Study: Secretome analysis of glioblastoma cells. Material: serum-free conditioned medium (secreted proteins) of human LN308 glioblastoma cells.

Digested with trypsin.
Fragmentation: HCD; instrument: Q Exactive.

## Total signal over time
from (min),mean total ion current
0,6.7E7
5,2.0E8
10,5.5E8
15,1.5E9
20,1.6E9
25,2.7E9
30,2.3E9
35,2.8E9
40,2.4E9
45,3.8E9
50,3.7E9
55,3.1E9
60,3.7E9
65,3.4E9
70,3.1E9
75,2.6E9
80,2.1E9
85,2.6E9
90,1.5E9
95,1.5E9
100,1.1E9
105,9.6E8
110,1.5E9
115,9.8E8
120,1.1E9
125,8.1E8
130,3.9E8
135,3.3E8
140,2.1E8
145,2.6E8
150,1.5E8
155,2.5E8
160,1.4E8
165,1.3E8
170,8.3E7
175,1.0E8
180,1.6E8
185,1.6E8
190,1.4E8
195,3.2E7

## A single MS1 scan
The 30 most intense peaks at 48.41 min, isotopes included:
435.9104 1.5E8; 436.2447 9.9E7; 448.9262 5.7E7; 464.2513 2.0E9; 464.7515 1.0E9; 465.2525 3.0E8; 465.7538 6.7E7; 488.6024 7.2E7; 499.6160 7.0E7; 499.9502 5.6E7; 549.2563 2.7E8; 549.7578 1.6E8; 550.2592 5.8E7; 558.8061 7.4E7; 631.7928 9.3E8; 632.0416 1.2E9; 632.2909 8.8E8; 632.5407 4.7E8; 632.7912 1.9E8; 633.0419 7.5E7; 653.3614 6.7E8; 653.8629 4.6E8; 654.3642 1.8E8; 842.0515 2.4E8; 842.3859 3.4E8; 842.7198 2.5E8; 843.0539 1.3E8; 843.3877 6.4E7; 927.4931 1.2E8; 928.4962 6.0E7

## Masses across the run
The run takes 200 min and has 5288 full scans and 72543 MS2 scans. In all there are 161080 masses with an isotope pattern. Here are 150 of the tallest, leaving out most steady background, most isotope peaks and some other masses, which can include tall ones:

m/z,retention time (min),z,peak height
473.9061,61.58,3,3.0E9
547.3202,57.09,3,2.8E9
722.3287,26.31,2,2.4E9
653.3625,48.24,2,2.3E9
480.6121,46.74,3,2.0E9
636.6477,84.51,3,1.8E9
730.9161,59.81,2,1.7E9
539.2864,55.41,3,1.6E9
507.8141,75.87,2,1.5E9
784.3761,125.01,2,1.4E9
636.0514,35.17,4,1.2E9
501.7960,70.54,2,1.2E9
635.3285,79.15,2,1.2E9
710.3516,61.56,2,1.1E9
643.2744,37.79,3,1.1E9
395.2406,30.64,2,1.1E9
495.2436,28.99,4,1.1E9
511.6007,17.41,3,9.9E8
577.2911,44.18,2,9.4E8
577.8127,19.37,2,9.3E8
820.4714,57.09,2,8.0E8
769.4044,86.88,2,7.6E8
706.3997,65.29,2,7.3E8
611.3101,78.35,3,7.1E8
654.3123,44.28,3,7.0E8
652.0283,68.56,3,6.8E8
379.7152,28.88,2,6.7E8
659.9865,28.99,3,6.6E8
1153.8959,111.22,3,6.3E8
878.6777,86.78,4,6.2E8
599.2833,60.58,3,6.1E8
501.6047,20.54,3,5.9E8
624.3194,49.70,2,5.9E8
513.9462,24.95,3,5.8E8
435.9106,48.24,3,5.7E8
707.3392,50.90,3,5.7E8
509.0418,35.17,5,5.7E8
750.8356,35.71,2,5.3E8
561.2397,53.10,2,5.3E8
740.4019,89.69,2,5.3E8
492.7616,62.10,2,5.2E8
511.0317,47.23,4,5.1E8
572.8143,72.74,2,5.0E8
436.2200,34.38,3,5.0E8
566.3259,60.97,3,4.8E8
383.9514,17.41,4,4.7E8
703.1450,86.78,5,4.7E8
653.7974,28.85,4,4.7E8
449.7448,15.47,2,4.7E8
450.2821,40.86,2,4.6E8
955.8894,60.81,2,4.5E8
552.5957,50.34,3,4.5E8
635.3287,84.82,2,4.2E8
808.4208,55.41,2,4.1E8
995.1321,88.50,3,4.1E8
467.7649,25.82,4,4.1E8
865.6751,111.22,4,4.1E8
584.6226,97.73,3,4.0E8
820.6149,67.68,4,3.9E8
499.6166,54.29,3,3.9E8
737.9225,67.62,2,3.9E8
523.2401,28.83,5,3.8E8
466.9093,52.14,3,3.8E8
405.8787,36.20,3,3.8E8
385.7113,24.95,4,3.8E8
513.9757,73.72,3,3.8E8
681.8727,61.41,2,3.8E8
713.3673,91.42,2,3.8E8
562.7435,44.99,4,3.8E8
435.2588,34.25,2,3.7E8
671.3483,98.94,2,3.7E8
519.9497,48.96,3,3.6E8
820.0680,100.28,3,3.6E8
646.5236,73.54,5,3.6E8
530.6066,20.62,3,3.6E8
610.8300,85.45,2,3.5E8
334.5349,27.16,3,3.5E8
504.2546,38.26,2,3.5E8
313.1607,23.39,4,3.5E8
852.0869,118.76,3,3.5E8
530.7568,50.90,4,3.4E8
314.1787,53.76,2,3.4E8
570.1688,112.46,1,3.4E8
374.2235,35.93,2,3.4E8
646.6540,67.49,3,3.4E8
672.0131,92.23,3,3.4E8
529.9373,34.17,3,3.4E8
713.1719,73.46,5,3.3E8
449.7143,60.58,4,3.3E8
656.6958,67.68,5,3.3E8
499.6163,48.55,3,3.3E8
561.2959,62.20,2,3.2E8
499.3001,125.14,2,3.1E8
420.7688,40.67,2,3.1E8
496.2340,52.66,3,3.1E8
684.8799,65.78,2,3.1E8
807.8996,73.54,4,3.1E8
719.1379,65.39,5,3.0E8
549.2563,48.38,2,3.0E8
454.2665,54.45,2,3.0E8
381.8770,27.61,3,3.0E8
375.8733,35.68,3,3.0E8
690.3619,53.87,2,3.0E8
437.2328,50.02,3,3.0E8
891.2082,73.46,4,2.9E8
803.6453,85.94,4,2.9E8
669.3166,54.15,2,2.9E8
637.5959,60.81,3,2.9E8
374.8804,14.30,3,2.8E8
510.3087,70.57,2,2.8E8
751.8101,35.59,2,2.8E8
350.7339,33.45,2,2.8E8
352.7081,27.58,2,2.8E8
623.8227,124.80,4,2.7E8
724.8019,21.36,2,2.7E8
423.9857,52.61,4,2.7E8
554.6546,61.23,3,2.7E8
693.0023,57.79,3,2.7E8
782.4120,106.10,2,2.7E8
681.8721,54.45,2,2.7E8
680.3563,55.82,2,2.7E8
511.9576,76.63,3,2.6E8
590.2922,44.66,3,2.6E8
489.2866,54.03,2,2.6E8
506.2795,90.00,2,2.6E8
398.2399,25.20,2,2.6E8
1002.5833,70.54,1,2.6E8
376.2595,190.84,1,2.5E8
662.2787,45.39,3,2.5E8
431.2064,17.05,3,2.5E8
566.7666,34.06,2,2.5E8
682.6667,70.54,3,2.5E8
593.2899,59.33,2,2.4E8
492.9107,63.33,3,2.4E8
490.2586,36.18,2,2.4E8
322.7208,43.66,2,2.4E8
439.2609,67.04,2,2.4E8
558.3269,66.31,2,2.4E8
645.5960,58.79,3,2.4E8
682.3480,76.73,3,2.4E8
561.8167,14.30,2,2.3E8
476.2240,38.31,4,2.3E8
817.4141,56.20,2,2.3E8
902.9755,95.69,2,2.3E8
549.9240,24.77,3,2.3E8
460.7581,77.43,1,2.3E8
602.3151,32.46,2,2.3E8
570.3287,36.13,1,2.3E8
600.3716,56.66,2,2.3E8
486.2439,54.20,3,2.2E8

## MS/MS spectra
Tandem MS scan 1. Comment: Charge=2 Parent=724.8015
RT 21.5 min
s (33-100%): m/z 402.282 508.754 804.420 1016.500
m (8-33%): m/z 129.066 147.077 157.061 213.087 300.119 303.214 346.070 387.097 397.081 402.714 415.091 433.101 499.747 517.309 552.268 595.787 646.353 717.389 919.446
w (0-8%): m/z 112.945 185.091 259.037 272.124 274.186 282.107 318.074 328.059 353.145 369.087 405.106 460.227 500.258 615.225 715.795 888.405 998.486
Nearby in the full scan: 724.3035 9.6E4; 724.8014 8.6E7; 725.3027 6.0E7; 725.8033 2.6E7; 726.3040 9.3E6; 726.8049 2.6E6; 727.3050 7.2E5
Possible sequences:
1) C(+39.99)DSSPDSAEDVRK | 0.75
2) none of these | 0.25
Peaks accounted for:
y2	303.214
y3	402.282
y4	517.309
y5	646.353
y6	717.389
y7	804.420
y7 2+	402.714
y8	919.446
y8 2+	460.227
y9	1016.500
y9 2+	508.754
y10 2+	552.268
y11 2+	595.787
b2	259.037
b3	346.070
b4	433.101
y9-H2O	998.486
y9-H2O 2+	499.747
b3-H2O	328.059
b4-H2O	415.091
a3	318.074
a4	405.106
p-H2O 2+	715.795
int SP	185.091
int PD	213.087
int SSP	272.124
int SPD-H2O	282.107
int SPD	300.119
int PDSAED	615.225

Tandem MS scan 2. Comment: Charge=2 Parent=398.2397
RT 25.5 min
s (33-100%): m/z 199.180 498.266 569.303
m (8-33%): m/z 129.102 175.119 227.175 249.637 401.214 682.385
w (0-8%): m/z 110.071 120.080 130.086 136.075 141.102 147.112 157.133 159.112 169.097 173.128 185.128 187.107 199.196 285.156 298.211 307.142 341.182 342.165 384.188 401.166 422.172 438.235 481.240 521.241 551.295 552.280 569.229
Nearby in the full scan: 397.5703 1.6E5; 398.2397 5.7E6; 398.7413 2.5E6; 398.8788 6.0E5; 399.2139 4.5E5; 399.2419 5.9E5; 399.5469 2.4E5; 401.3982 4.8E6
Possible sequences:
1) IIAPPER | 0.99
Peaks accounted for:
y1	175.119
y3	401.214
y4	498.266
y4 2+	249.637
y5	569.303
y5 2+	285.156
y6	682.385
b2	227.175
b3	298.211
y3-NH3	384.188
y4-NH3	481.240
y5-H2O	551.295
y5-NH3	552.280
a2	199.180
int AP-CO	141.102
int IA-CO	157.133
int AP	169.097
int IA	185.128

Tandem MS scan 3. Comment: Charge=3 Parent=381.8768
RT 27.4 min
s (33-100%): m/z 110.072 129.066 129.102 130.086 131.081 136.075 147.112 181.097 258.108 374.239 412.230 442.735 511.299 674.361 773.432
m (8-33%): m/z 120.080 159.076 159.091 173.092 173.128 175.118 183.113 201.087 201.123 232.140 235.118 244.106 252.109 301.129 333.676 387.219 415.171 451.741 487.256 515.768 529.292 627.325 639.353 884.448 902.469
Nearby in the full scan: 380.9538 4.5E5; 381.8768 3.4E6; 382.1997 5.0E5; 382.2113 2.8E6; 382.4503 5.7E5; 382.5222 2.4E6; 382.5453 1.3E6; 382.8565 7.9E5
Possible sequences:
1) IGAEVYHNLK | 0.99
Peaks accounted for:
y1	147.112
y3	374.239
y4	511.299
y5	674.361
y6	773.432
y6 2+	387.219
y7	902.469
y7 2+	451.741
y8 2+	487.256
y9 2+	515.768
y1-H2O	129.102
y1-NH3	130.086
y7-H2O 2+	442.735
int GA	129.066
int AE-CO	173.092
int AE	201.087
int HN	252.109
int GAE	258.108
int YH	301.129
int YHN	415.171
immonium H	110.072
immonium Y	136.075

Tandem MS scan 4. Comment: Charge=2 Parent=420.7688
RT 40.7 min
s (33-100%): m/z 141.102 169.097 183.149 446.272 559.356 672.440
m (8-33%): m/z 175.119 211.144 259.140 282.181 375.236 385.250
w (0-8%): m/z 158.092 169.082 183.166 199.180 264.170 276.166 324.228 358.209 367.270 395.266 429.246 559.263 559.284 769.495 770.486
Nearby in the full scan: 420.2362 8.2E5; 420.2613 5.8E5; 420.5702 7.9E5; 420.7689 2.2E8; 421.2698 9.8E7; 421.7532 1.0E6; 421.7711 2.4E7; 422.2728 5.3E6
Possible sequences:
1) APIIAVTR | 0.99
Peaks accounted for:
y1	175.119
y2	276.166
y3	375.236
y4	446.272
y5	559.356
y6	672.440
y7	769.495
y7 2+	385.250
b2	169.097
b3	282.181
b4	395.266
y1-NH3	158.092
y2-NH3	259.140
y3-NH3	358.209
y4-NH3	429.246
b3-H2O	264.170
a2	141.102
a4	367.270
int PI-CO	183.149
int PI	211.144
int PII	324.228

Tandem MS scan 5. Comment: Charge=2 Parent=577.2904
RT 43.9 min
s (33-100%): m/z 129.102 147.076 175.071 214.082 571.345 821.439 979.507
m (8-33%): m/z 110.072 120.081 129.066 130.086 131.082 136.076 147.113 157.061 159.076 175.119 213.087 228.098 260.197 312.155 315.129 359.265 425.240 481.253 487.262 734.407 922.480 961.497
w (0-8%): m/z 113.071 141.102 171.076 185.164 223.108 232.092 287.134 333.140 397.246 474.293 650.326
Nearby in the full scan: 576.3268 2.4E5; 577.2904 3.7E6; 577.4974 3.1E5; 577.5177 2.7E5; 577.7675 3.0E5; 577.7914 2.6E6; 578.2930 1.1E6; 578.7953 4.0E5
Possible sequences:
1) SSGTSYPDVLK | 0.99
Peaks accounted for:
y1	147.113
y2	260.197
y3	359.265
y4	474.293
y5	571.345
y6	734.407
y7	821.439
y8	922.480
y9	979.507
b2	175.071
b3	232.092
b4	333.140
y1-H2O	129.102
y1-NH3	130.086
y9-H2O	961.497
y9-H2O 2+	481.253
b2-H2O	157.061
b3-H2O	214.082
b4-H2O	315.129
a2	147.076
int GT-CO	131.082
int GT	159.076
int PD	213.087
int PDV	312.155
int PDVL	425.240
immonium Y	136.076

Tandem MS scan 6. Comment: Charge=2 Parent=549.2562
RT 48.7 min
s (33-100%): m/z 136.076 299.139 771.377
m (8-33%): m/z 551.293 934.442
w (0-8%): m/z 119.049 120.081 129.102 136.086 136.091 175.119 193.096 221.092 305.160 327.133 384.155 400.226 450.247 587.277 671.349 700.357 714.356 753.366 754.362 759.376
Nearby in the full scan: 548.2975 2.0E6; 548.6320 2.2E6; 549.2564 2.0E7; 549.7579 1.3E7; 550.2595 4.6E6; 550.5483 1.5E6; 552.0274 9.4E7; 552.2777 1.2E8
Possible sequences:
1) YYGYTGAFR | 0.99
Peaks accounted for:
y1	175.119
y4	450.247
y5	551.293
y6	714.356
y7	771.377
y8	934.442
b2	327.133
b3	384.155
y2-NH3	305.160
y7-H2O	753.366
a2	299.139
int YG-CO	193.096
int YG	221.092
immonium F	120.081
immonium Y	136.076

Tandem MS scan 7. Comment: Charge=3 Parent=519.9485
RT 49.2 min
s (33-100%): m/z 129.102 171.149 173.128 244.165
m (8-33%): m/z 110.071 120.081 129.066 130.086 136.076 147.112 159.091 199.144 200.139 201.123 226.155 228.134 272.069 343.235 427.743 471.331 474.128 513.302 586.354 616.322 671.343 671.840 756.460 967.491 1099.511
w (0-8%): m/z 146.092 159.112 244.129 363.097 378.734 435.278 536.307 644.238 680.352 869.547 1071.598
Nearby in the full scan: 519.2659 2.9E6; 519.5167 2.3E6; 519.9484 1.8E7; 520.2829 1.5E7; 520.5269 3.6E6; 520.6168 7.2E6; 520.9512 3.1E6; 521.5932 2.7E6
Possible sequences:
1) VVQC(+57.02)SDLGLDKVPK | 0.99
Peaks accounted for:
y1	147.112
y2	244.165
y3	343.235
y4	471.331
y5	586.354
y7	756.460
y7 2+	378.734
y8	869.547
y8 2+	435.278
y10	1071.598
y10 2+	536.307
y11 2+	616.322
y12 2+	680.352
b2	199.144
y1-H2O	129.102
y1-NH3	130.086
y2-H2O	226.155
y12-H2O 2+	671.343
y12-NH3 2+	671.840
a2	171.149
int VQ-CO	200.139
int VQ	228.134
int DK	244.129
int C(+57.02)SD	363.097

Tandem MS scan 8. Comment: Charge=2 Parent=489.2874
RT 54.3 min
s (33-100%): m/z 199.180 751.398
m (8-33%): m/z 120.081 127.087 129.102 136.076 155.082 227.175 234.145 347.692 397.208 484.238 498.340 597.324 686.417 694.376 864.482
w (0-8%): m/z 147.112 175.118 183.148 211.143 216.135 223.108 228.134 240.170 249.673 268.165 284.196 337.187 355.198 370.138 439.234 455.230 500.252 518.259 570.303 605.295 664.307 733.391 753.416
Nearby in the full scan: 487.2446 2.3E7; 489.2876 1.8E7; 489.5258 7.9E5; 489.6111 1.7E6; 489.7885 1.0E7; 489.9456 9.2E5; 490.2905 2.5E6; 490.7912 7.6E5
Possible sequences:
1) ILGPLSYSK | 0.99
Peaks accounted for:
y1	147.112
y2	234.145
y3	397.208
y4	484.238
y5	597.324
y6	694.376
y6 2+	347.692
y7	751.398
y8	864.482
b2	227.175
b3	284.196
y1-H2O	129.102
y2-H2O	216.135
y7-H2O	733.391
a2	199.180
int GP-CO	127.087
int GP	155.082
int PL-CO	183.148
int PL	211.143
int LGP	268.165
int GPLS	355.198
immonium Y	136.076

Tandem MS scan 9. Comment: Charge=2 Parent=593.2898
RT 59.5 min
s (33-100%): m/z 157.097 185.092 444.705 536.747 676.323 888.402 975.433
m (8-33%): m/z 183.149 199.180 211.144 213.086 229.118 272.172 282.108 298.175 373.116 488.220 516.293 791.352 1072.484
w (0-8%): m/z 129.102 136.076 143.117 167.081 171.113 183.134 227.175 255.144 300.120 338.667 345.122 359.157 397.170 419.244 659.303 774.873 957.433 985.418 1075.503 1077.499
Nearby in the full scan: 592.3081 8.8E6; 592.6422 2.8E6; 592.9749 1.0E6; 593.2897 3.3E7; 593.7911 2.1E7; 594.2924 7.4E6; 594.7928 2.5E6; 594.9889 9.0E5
Possible sequences:
1) LPSPDC(+57.02)PFPR | 0.99
Peaks accounted for:
y2	272.172
y3	419.244
y4	516.293
y5	676.323
y5 2+	338.667
y6	791.352
y7	888.402
y7 2+	444.705
y8	975.433
y8 2+	488.220
y9	1072.484
y9 2+	536.747
b2	211.144
b3	298.175
y2-NH3	255.144
y5-NH3	659.303
y8-H2O	957.433
a2	183.149
int PS-CO	157.097
int PS-H2O	167.081
int PS	185.092
int PD	213.086
int SPD-H2O	282.108
int SPD	300.120
int PDC(+57.02)	373.116
int PSPD	397.170

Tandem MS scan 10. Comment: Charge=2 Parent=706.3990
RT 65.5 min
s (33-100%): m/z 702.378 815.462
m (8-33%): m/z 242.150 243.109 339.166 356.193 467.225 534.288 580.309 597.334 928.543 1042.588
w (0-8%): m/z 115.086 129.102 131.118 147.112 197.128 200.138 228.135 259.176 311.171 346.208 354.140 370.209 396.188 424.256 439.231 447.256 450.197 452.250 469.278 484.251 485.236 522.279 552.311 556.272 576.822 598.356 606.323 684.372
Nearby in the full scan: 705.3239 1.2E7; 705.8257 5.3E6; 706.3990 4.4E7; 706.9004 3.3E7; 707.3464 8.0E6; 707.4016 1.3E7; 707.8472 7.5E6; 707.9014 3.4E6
Possible sequences:
1) GALQNIIPASTGAAK | 0.99
Peaks accounted for:
y1	147.112
y4	346.208
y5	447.256
y6	534.288
y8	702.378
y9	815.462
y10	928.543
y11	1042.588
b3	242.150
b4	370.209
b5	484.251
b6	597.334
y1-H2O	129.102
y2-H2O	200.138
y8-H2O	684.372
y12-H2O 2+	576.822
b5-NH3	467.225
b6-NH3	580.309
int NI	228.135
int QN	243.109
int LQN	356.193
int LQNI	469.278
int PASTGA	485.236

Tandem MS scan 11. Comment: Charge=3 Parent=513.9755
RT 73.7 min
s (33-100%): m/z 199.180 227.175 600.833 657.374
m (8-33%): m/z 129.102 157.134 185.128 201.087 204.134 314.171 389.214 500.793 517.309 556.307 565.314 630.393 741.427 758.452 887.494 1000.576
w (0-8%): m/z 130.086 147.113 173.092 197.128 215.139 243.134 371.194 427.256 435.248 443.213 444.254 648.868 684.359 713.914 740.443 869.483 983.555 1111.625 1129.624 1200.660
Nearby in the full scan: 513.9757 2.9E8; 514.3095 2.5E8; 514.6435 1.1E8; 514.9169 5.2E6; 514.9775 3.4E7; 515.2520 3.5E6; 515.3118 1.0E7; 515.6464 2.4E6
Possible sequences:
1) ILLAELEQLKGQGK | 0.99
Peaks accounted for:
y1	147.113
y2	204.134
y4	389.214
y5	517.309
y6	630.393
y7	758.452
y8	887.494
y8 2+	444.254
y9	1000.576
y9 2+	500.793
y10	1129.624
y10 2+	565.314
y11	1200.660
y11 2+	600.833
y12 2+	657.374
y13 2+	713.914
b2	227.175
y1-H2O	129.102
y1-NH3	130.086
y7-NH3	741.427
y8-H2O	869.483
y8-H2O 2+	435.248
y9-NH3	983.555
y10-H2O 2+	556.307
a2	199.180
int LA-CO	157.134
int AE-CO	173.092
int LA	185.128
int AE	201.087
int EL-CO	215.139
int EL	243.134
int LAE	314.171
int LEQ	371.194
int LLAE	427.256
int AELE	443.213

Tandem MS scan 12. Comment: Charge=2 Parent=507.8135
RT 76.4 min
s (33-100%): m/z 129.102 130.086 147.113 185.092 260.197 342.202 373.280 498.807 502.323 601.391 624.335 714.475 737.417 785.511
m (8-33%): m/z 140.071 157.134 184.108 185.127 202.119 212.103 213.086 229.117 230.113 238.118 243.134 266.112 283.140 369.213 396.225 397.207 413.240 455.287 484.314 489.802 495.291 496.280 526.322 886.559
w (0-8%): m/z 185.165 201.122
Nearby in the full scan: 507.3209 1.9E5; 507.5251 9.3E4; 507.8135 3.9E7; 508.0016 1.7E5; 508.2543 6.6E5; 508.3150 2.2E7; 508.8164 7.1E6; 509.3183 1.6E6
Possible sequences:
1) QTALVELLK | 0.99
Peaks accounted for:
y1	147.113
y2	260.197
y3	373.280
y4	502.323
y5	601.391
y6	714.475
y7	785.511
y8	886.559
b2	230.113
y1-H2O	129.102
y1-NH3	130.086
y4-H2O	484.314
b2-H2O	212.103
b2-NH3	213.086
b3-H2O	283.140
b4-H2O	396.225
b4-NH3	397.207
b5-H2O	495.291
b5-NH3	496.280
b6-H2O	624.335
b7-H2O	737.417
a2	202.119
p-H2O 2+	498.807
int AL-CO	157.134
int AL	185.127
int VE-CO	201.122
int VE	229.117
int EL	243.134
int LVE	342.202
int ALVE	413.240
int LVEL	455.287

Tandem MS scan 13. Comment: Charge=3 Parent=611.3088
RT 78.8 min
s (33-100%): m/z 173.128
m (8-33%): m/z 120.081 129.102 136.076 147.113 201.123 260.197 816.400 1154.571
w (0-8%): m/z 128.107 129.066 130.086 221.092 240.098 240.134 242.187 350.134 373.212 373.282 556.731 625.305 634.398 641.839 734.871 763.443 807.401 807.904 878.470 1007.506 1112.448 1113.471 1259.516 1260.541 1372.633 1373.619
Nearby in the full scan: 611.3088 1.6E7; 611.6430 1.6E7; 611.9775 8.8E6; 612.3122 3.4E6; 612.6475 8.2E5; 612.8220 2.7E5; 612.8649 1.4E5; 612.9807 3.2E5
Possible sequences:
1) SIYGEKFEDENFILK | 0.99
Peaks accounted for:
y1	147.113
y2	260.197
y3	373.282
y5	634.398
y6	763.443
y7	878.470
y8	1007.506
y9	1154.571
y10 2+	641.839
y12 2+	734.871
y13 2+	816.400
b2	201.123
y1-H2O	129.102
y1-NH3	130.086
y2-H2O	242.187
y6-H2O 2+	373.212
b7-H2O	807.401
a2	173.128
int YG	221.092
int YGE	350.134
immonium F	120.081
immonium Y	136.076

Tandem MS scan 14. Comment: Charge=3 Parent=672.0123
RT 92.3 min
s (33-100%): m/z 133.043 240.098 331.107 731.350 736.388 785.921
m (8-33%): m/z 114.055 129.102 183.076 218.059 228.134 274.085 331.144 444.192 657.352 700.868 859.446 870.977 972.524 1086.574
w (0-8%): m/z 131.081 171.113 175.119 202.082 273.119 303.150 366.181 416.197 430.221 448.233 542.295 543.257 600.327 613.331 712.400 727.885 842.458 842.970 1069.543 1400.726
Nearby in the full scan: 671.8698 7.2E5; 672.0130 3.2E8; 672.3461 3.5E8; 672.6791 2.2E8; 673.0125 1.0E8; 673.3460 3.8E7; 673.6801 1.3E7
Possible sequences:
1) (+42.01)-AC(+57.02)GLVASNLNLKPGEC(+57.02)LR | 0.99
Peaks accounted for:
y1	175.119
y3	448.233
y6	731.350
y6 2+	366.181
y7	859.446
y7 2+	430.221
y8	972.524
y9	1086.574
y10 2+	600.327
y11 2+	657.352
y12	1400.726
y12 2+	700.868
y13 2+	736.388
y14 2+	785.921
y15 2+	842.458
y16 2+	870.977
b1	114.055
b2	274.085
b3	331.107
b4	444.192
b5	543.257
y9-NH3	1069.543
a4	416.197
int GL	171.113
int SN	202.082
int C(+57.02)G	218.059
int NL	228.134
int ASN	273.119
int C(+57.02)GL	331.144
immonium C(cam)	133.043

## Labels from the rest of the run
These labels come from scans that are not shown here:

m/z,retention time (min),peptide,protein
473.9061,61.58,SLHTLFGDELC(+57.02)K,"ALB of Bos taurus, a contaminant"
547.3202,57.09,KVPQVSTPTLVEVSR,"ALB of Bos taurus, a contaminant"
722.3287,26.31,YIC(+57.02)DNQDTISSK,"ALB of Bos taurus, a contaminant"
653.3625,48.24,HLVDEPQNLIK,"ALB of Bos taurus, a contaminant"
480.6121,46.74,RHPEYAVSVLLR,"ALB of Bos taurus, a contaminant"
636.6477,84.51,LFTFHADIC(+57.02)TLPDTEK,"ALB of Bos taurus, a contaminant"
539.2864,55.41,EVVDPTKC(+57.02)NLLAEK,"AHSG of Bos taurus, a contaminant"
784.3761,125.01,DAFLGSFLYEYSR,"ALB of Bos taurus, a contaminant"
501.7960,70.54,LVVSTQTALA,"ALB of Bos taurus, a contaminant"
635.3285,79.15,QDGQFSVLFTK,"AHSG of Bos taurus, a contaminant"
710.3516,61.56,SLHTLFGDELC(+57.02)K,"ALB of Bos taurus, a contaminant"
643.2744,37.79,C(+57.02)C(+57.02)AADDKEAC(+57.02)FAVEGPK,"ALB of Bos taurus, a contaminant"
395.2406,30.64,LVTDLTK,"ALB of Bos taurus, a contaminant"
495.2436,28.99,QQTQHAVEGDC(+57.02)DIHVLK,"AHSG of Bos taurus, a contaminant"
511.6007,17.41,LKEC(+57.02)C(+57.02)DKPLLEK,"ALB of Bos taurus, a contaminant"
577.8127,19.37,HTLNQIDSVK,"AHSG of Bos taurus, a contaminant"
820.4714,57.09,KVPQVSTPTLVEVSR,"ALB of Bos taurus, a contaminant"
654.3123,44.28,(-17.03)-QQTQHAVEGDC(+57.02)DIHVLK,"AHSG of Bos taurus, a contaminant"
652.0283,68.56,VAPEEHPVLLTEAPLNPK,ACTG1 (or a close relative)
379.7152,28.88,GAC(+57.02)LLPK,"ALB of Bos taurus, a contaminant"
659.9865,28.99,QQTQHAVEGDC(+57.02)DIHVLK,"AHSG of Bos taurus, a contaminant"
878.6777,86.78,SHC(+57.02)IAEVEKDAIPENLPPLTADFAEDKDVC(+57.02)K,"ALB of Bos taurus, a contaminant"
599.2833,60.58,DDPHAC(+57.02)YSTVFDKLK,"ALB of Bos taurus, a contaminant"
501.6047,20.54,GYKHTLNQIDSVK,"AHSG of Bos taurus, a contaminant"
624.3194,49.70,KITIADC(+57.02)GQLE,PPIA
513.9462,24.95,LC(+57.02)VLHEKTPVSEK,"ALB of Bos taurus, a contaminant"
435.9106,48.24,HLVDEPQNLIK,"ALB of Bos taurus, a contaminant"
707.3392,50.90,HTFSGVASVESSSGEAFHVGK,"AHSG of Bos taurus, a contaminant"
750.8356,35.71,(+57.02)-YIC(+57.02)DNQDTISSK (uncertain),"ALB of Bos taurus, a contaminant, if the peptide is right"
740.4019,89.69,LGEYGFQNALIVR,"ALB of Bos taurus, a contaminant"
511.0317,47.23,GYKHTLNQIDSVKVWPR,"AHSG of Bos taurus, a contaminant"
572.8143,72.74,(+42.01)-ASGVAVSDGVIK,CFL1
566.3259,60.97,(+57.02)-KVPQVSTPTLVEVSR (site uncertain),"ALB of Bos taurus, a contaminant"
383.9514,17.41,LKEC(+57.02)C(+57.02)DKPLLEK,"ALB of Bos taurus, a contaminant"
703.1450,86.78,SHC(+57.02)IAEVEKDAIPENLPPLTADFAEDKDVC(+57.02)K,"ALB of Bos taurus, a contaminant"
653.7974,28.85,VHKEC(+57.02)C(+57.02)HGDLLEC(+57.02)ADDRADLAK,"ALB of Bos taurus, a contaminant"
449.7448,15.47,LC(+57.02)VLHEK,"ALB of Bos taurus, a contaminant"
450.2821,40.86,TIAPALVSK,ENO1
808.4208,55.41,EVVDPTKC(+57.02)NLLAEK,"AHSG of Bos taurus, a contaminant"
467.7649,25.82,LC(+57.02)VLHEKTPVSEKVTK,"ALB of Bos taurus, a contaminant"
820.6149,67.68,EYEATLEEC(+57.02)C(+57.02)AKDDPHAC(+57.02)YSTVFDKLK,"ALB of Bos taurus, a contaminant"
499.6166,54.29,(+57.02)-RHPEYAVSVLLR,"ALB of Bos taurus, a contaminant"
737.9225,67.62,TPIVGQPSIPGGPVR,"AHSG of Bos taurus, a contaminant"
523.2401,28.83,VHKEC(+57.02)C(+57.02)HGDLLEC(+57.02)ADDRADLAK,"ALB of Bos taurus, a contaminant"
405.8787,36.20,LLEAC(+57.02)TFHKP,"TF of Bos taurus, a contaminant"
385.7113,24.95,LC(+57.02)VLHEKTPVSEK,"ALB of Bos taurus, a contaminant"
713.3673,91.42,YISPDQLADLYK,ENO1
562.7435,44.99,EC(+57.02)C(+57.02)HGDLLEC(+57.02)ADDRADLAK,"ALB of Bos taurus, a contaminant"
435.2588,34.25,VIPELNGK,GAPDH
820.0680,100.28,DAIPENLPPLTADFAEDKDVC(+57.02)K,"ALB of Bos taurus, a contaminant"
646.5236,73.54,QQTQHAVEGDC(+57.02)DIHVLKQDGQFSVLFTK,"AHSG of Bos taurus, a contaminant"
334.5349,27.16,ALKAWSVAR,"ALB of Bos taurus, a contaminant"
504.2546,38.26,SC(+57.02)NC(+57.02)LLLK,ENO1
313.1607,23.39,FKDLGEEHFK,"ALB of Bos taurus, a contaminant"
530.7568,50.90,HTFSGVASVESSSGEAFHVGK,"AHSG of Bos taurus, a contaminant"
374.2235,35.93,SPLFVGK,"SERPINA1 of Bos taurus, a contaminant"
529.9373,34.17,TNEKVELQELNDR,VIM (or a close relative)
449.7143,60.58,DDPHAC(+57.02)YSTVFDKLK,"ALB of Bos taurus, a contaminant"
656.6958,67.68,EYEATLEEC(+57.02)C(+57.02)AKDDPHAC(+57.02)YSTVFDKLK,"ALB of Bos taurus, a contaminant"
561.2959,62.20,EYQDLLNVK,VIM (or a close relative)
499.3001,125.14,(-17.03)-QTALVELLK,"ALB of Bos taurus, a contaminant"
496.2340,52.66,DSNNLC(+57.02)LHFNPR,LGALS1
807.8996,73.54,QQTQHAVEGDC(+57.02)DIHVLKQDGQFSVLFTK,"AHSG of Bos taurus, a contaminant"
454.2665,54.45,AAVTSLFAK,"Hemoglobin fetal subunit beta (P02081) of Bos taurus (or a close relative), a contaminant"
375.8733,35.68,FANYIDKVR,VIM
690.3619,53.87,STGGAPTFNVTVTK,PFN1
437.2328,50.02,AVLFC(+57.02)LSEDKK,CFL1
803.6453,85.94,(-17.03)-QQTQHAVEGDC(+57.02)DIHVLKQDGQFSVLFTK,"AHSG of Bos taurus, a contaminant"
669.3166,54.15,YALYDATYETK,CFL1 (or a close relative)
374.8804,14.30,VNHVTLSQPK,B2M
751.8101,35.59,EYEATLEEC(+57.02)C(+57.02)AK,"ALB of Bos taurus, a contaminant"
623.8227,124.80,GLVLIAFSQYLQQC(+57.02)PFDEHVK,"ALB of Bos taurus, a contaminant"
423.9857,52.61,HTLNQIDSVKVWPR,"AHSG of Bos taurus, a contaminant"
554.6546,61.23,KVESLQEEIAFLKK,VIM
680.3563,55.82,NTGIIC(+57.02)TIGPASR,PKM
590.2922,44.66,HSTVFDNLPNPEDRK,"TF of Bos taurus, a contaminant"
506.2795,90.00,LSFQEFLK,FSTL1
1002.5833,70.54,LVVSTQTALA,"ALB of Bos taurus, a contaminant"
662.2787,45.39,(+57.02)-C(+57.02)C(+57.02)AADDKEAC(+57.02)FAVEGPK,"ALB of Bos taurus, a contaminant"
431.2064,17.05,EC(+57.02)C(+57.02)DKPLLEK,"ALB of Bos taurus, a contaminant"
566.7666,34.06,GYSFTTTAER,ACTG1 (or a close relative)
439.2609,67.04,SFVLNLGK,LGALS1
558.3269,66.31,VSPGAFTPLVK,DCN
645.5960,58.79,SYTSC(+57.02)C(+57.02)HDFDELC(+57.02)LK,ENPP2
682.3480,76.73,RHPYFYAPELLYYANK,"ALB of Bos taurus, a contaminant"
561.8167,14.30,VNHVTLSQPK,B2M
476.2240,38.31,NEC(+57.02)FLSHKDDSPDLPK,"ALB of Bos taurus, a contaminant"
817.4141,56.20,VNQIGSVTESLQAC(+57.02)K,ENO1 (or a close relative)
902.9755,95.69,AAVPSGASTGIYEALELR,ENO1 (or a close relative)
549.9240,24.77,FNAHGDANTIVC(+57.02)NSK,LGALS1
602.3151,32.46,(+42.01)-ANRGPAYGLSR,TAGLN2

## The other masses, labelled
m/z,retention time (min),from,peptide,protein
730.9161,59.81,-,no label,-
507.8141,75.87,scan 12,QTALVELLK,"ALB of Bos taurus, a contaminant"
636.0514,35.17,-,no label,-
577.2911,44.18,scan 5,SSGTSYPDVLK,"PRSS1 of Bos taurus, a contaminant"
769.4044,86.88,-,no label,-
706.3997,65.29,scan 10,GALQNIIPASTGAAK,GAPDH
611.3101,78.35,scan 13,SIYGEKFEDENFILK,PPIA
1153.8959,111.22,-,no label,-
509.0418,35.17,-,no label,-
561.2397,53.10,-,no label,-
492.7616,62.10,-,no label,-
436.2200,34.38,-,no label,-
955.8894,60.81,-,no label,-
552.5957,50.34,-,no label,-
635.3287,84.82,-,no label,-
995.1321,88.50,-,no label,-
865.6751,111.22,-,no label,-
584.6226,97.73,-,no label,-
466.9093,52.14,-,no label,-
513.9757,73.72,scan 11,ILLAELEQLKGQGK,VIM
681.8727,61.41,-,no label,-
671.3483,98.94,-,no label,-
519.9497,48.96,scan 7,VVQC(+57.02)SDLGLDKVPK,DCN
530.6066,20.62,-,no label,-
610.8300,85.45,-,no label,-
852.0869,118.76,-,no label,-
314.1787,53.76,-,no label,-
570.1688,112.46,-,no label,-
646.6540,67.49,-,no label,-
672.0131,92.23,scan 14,(+42.01)-AC(+57.02)GLVASNLNLKPGEC(+57.02)LR,LGALS1
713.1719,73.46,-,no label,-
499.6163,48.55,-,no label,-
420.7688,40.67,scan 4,APIIAVTR,PKM
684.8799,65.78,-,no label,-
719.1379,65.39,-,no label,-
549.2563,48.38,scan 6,YYGYTGAFR,"TF of Bos taurus (or a close relative), a contaminant"
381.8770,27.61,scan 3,IGAEVYHNLK,ENO1
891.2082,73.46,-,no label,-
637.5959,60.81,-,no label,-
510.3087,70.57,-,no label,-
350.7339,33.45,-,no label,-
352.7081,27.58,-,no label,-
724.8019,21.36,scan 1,C(+39.99)DSSPDSAEDVRK (uncertain),"AHSG of Bos taurus, a contaminant, if the peptide is right"
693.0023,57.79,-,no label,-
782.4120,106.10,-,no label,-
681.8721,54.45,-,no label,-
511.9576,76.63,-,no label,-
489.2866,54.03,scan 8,ILGPLSYSK,LUM
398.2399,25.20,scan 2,IIAPPER,ACTG1 (or a close relative)
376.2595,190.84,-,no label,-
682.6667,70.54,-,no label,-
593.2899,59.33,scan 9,LPSPDC(+57.02)PFPR,CCN2
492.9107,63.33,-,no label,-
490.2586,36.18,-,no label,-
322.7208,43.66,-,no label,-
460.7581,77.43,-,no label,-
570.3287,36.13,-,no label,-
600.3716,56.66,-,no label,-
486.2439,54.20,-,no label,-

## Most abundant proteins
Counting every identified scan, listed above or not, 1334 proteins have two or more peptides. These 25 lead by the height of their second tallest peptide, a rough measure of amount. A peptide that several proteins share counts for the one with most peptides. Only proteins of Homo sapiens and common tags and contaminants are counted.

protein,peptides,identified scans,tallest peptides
"Albumin (ALB, P02769, Bos taurus), a common contaminant",146,2939,3.1E9 3.0E9 2.8E9
"Alpha-2-HS-glycoprotein (AHSG, P12763, Bos taurus), a common contaminant",55,827,1.6E9 1.4E9 1.2E9
"Peptidyl-prolyl cis-trans isomerase A (PPIA, P62937)",21,236,7.4E8 7.1E8 5.9E8
"Actin, cytoplasmic 2 (ACTG1, P63261)",40,239,1.2E9 6.8E8 2.9E8
"Alpha-enolase (ENO1, P06733)",50,387,4.6E8 3.8E8 3.5E8
"Glyceraldehyde-3-phosphate dehydrogenase (GAPDH, P04406)",36,246,7.3E8 3.7E8 2.2E8
"Vimentin (VIM, P08670)",63,366,3.8E8 3.4E8 3.2E8
"Alpha-1-antiproteinase (SERPINA1, P34955, Bos taurus), a common contaminant",39,205,3.4E8 3.2E8 2.1E8
"Galectin-1 (LGALS1, P09382)",18,119,3.4E8 3.1E8 2.4E8
"Serotransferrin (TF, Q29443, Bos taurus), a common contaminant",80,570,3.8E8 3.0E8 2.6E8
"Cofilin-1 (CFL1, P23528)",20,130,5.0E8 3.0E8 2.9E8
"Pyruvate kinase PKM (PKM, P14618)",48,221,3.1E8 2.7E8 1.9E8
"Profilin-1 (PFN1, P07737)",22,182,3.0E8 2.4E8 1.4E8
"Decorin (DCN, P07585)",32,176,3.6E8 2.4E8 1.1E8
"Elongation factor 1-alpha 1 (EEF1A1, P68104) (or a close relative)",28,107,2.9E8 2.2E8 1.6E8
"Fructose-bisphosphate aldolase A (ALDOA, P04075)",45,199,2.5E8 2.1E8 2.0E8
"Lumican (LUM, P51884)",26,172,2.6E8 2.1E8 1.7E8
"Autotaxin (ENPP2, Q13822)",52,315,2.4E8 1.9E8 1.5E8
"Heat shock cognate 71 kDa protein (HSPA8, P11142)",46,200,1.9E8 1.8E8 1.8E8
"Serine protease 1 (PRSS1, P00760, Bos taurus), a common contaminant",11,94,9.4E8 1.8E8 1.6E8
"Follistatin-related protein 1 (FSTL1, Q12841)",30,206,2.6E8 1.7E8 8.6E7
"Prosaposin (PSAP, P07602)",42,179,1.7E8 1.6E8 1.6E8
"Peroxiredoxin-1 (PRDX1, Q06830)",24,105,2.5E8 1.6E8 1.6E8
"Phosphoglycerate kinase 1 (PGK1, P00558)",41,196,1.8E8 1.5E8 1.4E8
"CCN family member 2 (CCN2, P29279)",25,85,2.4E8 1.5E8 9.7E7